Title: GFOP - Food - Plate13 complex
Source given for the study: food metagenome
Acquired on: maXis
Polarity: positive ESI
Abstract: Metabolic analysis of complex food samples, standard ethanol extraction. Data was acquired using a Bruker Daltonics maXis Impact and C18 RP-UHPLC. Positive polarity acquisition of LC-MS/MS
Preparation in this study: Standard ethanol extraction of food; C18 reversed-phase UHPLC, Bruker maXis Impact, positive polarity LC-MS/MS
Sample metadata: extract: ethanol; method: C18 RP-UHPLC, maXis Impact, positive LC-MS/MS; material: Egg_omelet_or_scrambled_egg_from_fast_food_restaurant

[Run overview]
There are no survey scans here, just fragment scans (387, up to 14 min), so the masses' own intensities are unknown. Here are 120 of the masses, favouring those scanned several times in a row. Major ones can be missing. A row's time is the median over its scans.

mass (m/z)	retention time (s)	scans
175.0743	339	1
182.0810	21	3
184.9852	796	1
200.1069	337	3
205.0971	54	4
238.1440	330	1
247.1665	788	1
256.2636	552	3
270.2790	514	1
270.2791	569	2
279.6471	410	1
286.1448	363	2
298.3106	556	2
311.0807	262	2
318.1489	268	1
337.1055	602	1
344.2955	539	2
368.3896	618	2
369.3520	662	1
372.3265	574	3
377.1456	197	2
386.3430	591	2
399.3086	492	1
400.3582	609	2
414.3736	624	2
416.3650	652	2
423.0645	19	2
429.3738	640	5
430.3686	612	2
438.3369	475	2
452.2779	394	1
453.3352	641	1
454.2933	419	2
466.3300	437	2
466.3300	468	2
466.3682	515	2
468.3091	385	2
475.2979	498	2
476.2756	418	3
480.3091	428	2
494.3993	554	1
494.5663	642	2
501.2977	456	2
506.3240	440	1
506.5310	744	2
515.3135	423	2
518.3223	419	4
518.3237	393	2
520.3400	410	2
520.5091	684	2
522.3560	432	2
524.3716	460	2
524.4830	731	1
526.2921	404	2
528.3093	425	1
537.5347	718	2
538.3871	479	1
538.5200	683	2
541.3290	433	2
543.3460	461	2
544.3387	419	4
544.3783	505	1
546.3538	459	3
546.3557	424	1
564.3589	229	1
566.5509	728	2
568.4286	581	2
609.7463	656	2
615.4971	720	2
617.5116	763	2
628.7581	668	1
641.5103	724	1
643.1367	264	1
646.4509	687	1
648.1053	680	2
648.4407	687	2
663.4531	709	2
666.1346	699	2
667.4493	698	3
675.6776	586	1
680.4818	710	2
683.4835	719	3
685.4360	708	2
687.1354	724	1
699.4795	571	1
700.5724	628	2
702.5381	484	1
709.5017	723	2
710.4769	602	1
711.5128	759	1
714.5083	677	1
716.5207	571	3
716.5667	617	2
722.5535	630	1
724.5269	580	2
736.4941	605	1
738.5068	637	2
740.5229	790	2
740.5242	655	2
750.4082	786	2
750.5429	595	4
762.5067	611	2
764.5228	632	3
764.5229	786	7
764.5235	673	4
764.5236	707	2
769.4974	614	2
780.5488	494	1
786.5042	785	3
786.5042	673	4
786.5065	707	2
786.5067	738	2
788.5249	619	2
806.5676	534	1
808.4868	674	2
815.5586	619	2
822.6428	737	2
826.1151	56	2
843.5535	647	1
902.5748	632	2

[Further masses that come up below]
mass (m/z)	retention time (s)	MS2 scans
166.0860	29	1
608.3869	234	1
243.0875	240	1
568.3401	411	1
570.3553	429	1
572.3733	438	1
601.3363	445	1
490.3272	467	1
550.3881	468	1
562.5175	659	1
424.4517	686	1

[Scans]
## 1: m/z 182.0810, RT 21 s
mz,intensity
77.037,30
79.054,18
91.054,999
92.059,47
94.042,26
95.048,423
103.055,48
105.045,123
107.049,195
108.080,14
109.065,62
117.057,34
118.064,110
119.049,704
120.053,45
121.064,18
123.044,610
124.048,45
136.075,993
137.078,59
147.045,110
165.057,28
[M+H]+ of Tyrosine (C9H11NO3); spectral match. NC(Cc1ccc(O)cc1)C(=O)O. (Carboxylic acids and derivatives).
Peak assignments:
  136.075 C8H10NO+ tyrosine immonium
  123.044 C7H7O2+ loss of C2H5NO
  121.064 C8H9O+ loss of CH3NO2
  119.049 C8H7O+ loss of CH5NO2
  118.064 C8H8N+ loss of CH2O2 + H2O
  109.065 C7H9O+ (piece *Cc1ccc(O)cc1)
  107.049 C7H7O+ hydroxybenzyl
  103.055 C8H7+ loss of CH5NO3
  95.048 C6H7O+ (piece *c1ccc(O)cc1)
  91.054 C7H7+ benzyl/tropylium

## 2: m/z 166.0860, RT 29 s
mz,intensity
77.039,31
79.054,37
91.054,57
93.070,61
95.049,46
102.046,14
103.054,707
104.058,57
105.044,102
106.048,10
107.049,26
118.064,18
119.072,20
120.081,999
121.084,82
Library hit: Phenylalanine; C9H11NO2; [M+H]+; NC(Cc1ccccc1)C(=O)O. (Organic acids and derivatives / Carboxylic acids and derivatives).
Peak assignments:
  120.081 C8H10N+ phenylalanine immonium
  118.064 C8H8N+ loss of CH4O2
  103.054 C8H7+ loss of CH5NO2
  95.049 C6H7O+ loss of C3H5NO
  93.070 C7H9+ (piece *Cc1ccccc1)
  91.054 C7H7+ benzyl/tropylium
  79.054 C6H7+ (piece *c1ccccc1)

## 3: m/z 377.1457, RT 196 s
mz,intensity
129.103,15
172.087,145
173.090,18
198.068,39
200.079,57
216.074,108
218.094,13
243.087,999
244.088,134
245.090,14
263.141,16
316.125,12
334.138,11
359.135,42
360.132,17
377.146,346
[M+H]+ of Riboflavin (C17H20N4O6); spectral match. Cc1cc2nc3c(O)nc(=O)nc-3n(CC(O)C(O)C(O)CO)c2cc1C. (Organoheterocyclic compounds > Pteridines and derivatives).
Peak assignments:
  377.146 precursor
  359.135 C17H19N4O5+ loss of H2O
  334.138 C16H20N3O5+ loss of HNCO
  172.087 C10H10N3+

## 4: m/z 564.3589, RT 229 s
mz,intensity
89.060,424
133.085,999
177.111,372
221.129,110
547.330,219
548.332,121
Tentatively dodecaethylene glycol, OCCOCCOCCOCCOCCOCCOCCOCCOCCOCCOCCOCCO (C24H50O13, [M+NH4]+). This scan alone may not settle the call.
Candidates for C24H50O13 [M+NH4]+, with the chance of each:
  65% dodecaethylene glycol, OCCOCCOCCOCCOCCOCCOCCOCCOCCOCCOCCOCCO
  3% OCCOCCOCCOCCOCCOCCCCOCCOCCOCCOCCOCCOO
  32% something else
Peak assignments:
  547.330 C24H51O13+ loss of NH3
  133.085 C6H13O3+
  89.060 C4H9O2+

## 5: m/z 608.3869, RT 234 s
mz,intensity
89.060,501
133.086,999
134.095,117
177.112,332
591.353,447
[M+NH4]+ of C26H54O14, probably HO-PEG13-OH, OCCOCCOCCOCCOCCOCCOCCOCCOCCOCCOCCOCCOCCO. Likely class: Organooxygen compounds.
Candidates for C26H54O14 [M+NH4]+, with the chance of each:
  75% HO-PEG13-OH, OCCOCCOCCOCCOCCOCCOCCOCCOCCOCCOCCOCCOCCO
  25% something else
Peak assignments:
  177.112 C8H17O4+ (piece *CCOCCOCCOCCO)
  133.086 C6H13O3+ (piece *CCOCCOCCO)
  89.060 C4H9O2+ (piece *CCOCCO)

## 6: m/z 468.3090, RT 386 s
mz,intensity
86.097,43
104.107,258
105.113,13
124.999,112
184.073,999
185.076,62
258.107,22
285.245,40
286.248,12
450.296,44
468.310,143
lysophosphatidylcholine; LPC 14:0; C22H46NO7P; [M+H]+. The spectrum gives chain length, not branching or attachment site.
Peak assignments:
  468.310 precursor
  450.296 C22H45NO6P+ loss of H2O
  184.073 C5H15NO4P+
  124.999 C2H6O4P+
  104.107 C5H14NO+
  86.097 C5H12N+

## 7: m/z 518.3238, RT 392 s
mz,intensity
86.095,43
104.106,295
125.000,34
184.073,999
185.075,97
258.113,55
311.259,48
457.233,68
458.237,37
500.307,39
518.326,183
Lipid: LPC 18:3 (C26H48NO7P, [M+H]+).
Peak assignments:
  518.326 precursor
  258.113 C15H16NO3+
  184.073 C5H15NO4P+

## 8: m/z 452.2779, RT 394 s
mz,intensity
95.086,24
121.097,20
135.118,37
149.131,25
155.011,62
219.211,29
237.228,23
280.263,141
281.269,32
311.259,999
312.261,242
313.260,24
Level 3: LPE 16:1 | C21H42NO7P | [M+H]+.
Peak assignments:
  311.259 C19H35O3+
  280.263 C18H34NO+

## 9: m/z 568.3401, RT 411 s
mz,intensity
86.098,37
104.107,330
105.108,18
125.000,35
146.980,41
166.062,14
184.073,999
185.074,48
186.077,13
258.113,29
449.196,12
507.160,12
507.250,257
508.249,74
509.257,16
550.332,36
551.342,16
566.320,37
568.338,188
Tentatively the lipid LPC 22:6 (C30H50NO7P, [M+H]+). This scan alone may not settle the call.
Peak assignments:
  568.338 precursor
  184.073 C5H15NO4P+
  104.107 C5H14NO+

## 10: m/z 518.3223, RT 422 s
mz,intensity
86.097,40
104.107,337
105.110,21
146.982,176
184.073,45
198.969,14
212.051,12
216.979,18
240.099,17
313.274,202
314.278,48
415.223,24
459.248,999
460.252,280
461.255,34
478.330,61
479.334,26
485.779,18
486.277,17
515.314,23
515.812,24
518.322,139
C24H50NO7P, [M+Na]+: LPC 16:0 or an isomer (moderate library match). Class: lysophosphatidylcholine.
Peak assignments:
  459.248 C21H41NaO7P+ loss of C3H9N
  415.223 C19H37NaO6P+
  313.274 C19H37O3+
  146.982 C2H5NaO4P+
  104.107 C5H14NO+
  86.097 C5H12N+

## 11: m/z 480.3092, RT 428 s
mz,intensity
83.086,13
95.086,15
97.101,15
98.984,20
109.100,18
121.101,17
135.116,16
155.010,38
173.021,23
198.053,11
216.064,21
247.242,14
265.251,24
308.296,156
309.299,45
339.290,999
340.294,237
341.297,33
Fragments are those of a lysophosphatidylethanolamine. Mass fits LPE 18:1, C23H46NO7P, as [M+H]+.
Peak assignments:
  339.290 C21H39O3+

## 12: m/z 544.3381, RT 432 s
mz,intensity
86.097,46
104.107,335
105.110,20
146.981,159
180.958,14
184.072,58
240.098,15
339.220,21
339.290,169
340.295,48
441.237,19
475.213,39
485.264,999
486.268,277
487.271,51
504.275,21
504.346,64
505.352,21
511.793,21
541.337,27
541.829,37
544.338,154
Tentative: LPC 18:1 (C26H52NO7P, [M+Na]+).
Peak assignments:
  544.338 precursor
  485.264 C23H43NaO7P+ loss of C3H9N
  441.237 C21H39NaO6P+
  339.290 C21H39O3+
  146.981 C2H5NaO4P+
  104.107 C5H14NO+

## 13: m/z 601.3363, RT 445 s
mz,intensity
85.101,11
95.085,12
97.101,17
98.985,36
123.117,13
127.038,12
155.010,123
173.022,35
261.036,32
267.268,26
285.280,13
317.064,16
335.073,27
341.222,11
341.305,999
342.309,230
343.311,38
Likely the lipid LPI 18:0 (C27H53O12P, [M+H]+).
Peak assignments:
  341.305 C21H41O3+
  155.010 C3H8O5P+

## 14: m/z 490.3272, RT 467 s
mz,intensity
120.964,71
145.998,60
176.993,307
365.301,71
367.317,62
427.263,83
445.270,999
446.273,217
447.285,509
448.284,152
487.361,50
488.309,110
Tentatively the lipid LPE O-18:0 (C23H50NO6P, [M+Na]+).
Peak assignments:
  447.285 C21H45NaO6P+ loss of C2H5N
  445.270 C21H43NaO6P+ loss of C2H7N
  367.317 C21H44NaO3+
  365.301 C21H42NaO3+
  145.998 C2H6NNaO3P+

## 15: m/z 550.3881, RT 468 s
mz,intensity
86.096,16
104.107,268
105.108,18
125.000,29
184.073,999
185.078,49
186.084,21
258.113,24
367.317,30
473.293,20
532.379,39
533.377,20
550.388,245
Lipid: LPC 20:1 (C28H56NO7P, [M+H]+).
Peak assignments:
  550.388 precursor
  184.073 C5H15NO4P+
  104.107 C5H14NO+

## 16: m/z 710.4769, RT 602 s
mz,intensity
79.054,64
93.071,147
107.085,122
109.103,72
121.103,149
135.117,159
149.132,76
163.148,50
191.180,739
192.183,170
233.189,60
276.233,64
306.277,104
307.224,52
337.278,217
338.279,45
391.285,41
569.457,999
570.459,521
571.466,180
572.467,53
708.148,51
Lipid: PE 34:5 (C39H68NO8P, [M+H]+).
Peak assignments:
  569.457 C37H61O4+
  391.285 C24H39O4+
  233.189 C16H25O+
  191.180 C14H23+
  163.148 C12H19+
  149.132 C11H17+
  135.117 C10H15+
  107.085 C8H11+
  79.054 C6H7+

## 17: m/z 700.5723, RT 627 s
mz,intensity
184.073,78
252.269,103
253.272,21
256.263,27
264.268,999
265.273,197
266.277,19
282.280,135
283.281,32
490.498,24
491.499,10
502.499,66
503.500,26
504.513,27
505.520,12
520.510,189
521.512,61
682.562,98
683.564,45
The fragments point to hexosylceramide: HexCer 18:1;O2/16:0, C40H77NO8, [M+H]+.
Peak assignments:
  682.562 C40H76NO7+ loss of H2O
  520.510 C34H66NO2+
  502.499 C34H64NO+
  282.280 C18H36NO+
  264.268 C18H34N+
  252.269 C17H34N+

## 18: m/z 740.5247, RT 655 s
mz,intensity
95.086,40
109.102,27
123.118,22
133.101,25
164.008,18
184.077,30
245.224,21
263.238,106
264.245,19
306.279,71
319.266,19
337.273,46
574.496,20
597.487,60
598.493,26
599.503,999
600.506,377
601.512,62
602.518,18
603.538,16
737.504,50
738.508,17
phosphatidylethanolamine; PE 36:4; C41H74NO8P; [M+H]+. Sum composition; the individual chains are not resolved.
Peak assignments:
  599.503 C39H67O4+
  337.273 C21H37O3+
  306.279 C20H36NO+
  263.238 C18H31O+

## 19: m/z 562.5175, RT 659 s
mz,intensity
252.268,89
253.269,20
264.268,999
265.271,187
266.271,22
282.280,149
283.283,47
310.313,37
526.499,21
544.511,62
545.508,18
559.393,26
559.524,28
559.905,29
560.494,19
Fragments are those of a ceramide. Mass fits Cer 18:1;O2/18:2, C36H67NO3, as [M+H]+.
Peak assignments:
  264.268 C18H34N+
  252.268 C17H34N+

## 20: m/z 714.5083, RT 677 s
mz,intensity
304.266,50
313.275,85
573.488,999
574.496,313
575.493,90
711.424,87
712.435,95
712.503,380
PE 34:3, C39H72NO8P, [M+H]+; phosphatidylethanolamine by its class-specific fragments.
Peak assignments:
  574.496 C33H69NO4P+
  573.488 C37H65O4+

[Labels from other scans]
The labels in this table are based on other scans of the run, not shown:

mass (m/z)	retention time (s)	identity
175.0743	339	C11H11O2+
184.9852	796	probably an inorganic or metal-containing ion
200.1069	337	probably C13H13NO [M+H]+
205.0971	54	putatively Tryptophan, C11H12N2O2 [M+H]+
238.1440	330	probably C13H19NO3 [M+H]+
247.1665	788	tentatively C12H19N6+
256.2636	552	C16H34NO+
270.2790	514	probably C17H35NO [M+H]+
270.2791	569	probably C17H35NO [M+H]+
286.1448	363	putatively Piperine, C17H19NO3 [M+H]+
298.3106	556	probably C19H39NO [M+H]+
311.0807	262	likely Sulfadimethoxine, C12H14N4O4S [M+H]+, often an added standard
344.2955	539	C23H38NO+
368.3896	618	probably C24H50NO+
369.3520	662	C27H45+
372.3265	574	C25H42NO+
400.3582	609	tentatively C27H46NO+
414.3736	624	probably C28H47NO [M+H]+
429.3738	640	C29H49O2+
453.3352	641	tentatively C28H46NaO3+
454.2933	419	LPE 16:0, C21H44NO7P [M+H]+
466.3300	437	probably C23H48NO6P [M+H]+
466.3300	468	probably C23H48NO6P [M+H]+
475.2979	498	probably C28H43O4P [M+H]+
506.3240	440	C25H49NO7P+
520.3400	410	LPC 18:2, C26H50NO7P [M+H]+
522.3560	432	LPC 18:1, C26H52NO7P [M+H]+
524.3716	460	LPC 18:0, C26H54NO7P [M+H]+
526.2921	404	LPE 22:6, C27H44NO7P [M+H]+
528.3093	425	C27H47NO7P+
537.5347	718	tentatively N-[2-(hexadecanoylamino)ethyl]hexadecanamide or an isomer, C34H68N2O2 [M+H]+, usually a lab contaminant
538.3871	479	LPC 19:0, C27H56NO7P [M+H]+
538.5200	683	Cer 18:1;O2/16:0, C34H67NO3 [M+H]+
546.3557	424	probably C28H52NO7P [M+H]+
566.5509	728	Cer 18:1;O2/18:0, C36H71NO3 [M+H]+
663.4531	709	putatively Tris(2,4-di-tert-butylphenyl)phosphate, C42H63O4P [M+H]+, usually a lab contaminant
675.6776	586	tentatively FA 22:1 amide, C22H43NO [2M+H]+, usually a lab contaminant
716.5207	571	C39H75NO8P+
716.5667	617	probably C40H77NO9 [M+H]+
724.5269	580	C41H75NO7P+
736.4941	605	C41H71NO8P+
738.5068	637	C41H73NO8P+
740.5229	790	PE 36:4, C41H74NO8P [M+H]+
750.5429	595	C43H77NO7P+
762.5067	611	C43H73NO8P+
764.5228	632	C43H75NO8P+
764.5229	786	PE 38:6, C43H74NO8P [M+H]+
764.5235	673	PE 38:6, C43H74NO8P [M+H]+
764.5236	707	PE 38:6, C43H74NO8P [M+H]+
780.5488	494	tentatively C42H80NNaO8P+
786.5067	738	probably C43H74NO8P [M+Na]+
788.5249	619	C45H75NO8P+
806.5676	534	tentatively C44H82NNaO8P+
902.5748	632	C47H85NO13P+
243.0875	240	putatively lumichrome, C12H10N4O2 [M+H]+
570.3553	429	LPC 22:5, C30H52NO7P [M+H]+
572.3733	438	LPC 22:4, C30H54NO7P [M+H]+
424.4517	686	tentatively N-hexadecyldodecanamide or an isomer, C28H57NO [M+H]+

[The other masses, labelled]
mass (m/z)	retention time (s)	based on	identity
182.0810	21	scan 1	putatively Tyrosine, C9H11NO3 [M+H]+
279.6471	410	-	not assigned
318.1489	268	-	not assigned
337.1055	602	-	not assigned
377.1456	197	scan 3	putatively Riboflavin, C17H20N4O6 [M+H]+
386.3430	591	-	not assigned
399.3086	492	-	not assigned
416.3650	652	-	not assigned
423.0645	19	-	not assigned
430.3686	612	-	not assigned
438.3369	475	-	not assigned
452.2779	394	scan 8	LPE 16:1, C21H42NO7P [M+H]+
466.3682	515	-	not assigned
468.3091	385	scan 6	LPC 14:0, C22H46NO7P [M+H]+
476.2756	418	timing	probably [M+Na]+ of the molecule that gives 454.2933 (LPE 16:0)
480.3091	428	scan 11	LPE 18:1, C23H46NO7P [M+H]+
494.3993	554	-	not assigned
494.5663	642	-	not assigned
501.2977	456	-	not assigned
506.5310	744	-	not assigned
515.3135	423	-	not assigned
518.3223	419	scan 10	tentatively LPC 16:0 or an isomer, C24H50NO7P [M+Na]+
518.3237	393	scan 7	LPC 18:3, C26H48NO7P [M+H]+
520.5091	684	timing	probably [M+H-H2O]+ of the molecule that gives 538.5200 (Cer 18:1;O2/16:0)
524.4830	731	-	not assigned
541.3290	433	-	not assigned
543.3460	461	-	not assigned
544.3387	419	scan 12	tentatively LPC 18:1 or an isomer, C26H52NO7P [M+Na]+
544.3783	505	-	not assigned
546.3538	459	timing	probably [M+Na]+ of the molecule that gives 524.3716 (LPC 18:0)
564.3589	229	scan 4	tentatively dodecaethylene glycol, C24H50O13 [M+NH4]+, usually a lab contaminant
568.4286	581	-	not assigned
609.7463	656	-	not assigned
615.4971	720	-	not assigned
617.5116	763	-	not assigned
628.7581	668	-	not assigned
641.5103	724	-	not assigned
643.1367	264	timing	probably [2M+Na]+ of the molecule that gives 311.0807 (likely Sulfadimethoxine), often an added standard
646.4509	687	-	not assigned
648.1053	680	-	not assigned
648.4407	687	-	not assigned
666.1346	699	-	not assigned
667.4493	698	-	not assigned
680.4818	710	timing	probably [M+NH4]+ of the molecule that gives 663.4531 (putatively Tris(2,4-di-tert-butylphenyl)phosphate), usually a lab contaminant
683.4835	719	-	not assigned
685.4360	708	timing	probably [M+Na]+ of the molecule that gives 663.4531 (putatively Tris(2,4-di-tert-butylphenyl)phosphate), usually a lab contaminant
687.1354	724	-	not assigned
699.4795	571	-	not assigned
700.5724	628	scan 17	HexCer 18:1;O2/16:0, C40H77NO8 [M+H]+
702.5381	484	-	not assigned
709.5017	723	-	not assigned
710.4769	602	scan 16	PE 34:5, C39H68NO8P [M+H]+
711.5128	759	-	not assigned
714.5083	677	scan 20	PE 34:3, C39H72NO8P [M+H]+
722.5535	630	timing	probably [M+Na]+ of the molecule that gives 700.5724 (HexCer 18:1;O2/16:0)
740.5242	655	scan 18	PE 36:4, C41H74NO8P [M+H]+
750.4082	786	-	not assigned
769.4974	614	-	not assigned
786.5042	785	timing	probably [M+Na]+ of the molecule that gives 764.5229 (PE 38:6)
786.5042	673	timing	probably [M+Na]+ of the molecule that gives 764.5235 (PE 38:6)
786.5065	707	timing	probably [M+Na]+ of the molecule that gives 764.5236 (PE 38:6)
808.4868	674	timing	probably [M+2Na-H]+ of the molecule that gives 764.5235 (PE 38:6)
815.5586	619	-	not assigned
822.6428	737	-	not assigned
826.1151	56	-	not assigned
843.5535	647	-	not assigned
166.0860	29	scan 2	putatively Phenylalanine, C9H11NO2 [M+H]+
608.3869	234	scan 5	likely HO-PEG13-OH, C26H54O14 [M+NH4]+, usually a lab contaminant
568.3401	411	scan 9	tentatively LPC 22:6, C30H50NO7P [M+H]+
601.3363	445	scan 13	likely LPI 18:0, C27H53O12P [M+H]+
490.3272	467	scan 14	tentatively LPE O-18:0, C23H50NO6P [M+Na]+
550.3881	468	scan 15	LPC 20:1, C28H56NO7P [M+H]+
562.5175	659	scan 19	Cer 18:1;O2/18:2, C36H67NO3 [M+H]+

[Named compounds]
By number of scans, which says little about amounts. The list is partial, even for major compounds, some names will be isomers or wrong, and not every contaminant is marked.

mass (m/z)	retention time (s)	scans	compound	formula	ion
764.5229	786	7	PE 38:6	C43H74NO8P	[M+H]+
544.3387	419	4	tentatively LPC 18:1 or an isomer	C26H52NO7P	[M+Na]+
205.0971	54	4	putatively Tryptophan	C11H12N2O2	[M+H]+
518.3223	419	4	tentatively LPC 16:0 or an isomer	C24H50NO7P	[M+Na]+
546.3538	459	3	LPC 18:0	C26H54NO7P	probably [M+Na]+
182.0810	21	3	putatively Tyrosine	C9H11NO3	[M+H]+
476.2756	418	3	LPE 16:0	C21H44NO7P	probably [M+Na]+
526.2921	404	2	LPE 22:6	C27H44NO7P	[M+H]+
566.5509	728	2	Cer 18:1;O2/18:0	C36H71NO3	[M+H]+
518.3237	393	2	LPC 18:3	C26H48NO7P	[M+H]+
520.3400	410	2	LPC 18:2	C26H50NO7P	[M+H]+
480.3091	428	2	LPE 18:1	C23H46NO7P	[M+H]+
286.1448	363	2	putatively Piperine	C17H19NO3	[M+H]+
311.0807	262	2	likely Sulfadimethoxine, often an added standard	C12H14N4O4S	[M+H]+
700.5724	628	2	HexCer 18:1;O2/16:0	C40H77NO8	[M+H]+
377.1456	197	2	putatively Riboflavin	C17H20N4O6	[M+H]+
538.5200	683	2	Cer 18:1;O2/16:0	C34H67NO3	[M+H]+
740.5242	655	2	PE 36:4	C41H74NO8P	[M+H]+
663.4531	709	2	putatively Tris(2,4-di-tert-butylphenyl)phosphate, usually a lab contaminant	C42H63O4P	[M+H]+
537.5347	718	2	tentatively N-[2-(hexadecanoylamino)ethyl]hexadecanamide or an isomer, usually a lab contaminant	C34H68N2O2	[M+H]+
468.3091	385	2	LPC 14:0	C22H46NO7P	[M+H]+
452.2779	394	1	LPE 16:1	C21H42NO7P	[M+H]+
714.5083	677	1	PE 34:3	C39H72NO8P	[M+H]+
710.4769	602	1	PE 34:5	C39H68NO8P	[M+H]+
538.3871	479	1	LPC 19:0	C27H56NO7P	[M+H]+
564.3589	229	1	tentatively dodecaethylene glycol, usually a lab contaminant	C24H50O13	[M+NH4]+
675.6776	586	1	tentatively FA 22:1 amide, usually a lab contaminant	C22H43NO	[2M+H]+
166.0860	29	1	putatively Phenylalanine	C9H11NO2	[M+H]+
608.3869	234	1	likely HO-PEG13-OH, usually a lab contaminant	C26H54O14	[M+NH4]+
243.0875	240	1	putatively lumichrome	C12H10N4O2	[M+H]+
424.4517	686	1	tentatively N-hexadecyldodecanamide or an isomer	C28H57NO	[M+H]+
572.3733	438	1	LPC 22:4	C30H54NO7P	[M+H]+
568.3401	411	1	tentatively LPC 22:6	C30H50NO7P	[M+H]+
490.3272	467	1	tentatively LPE O-18:0	C23H50NO6P	[M+Na]+
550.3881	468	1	LPC 20:1	C28H56NO7P	[M+H]+
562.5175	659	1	Cer 18:1;O2/18:2	C36H67NO3	[M+H]+
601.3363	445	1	likely LPI 18:0	C27H53O12P	[M+H]+
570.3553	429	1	LPC 22:5	C30H52NO7P	[M+H]+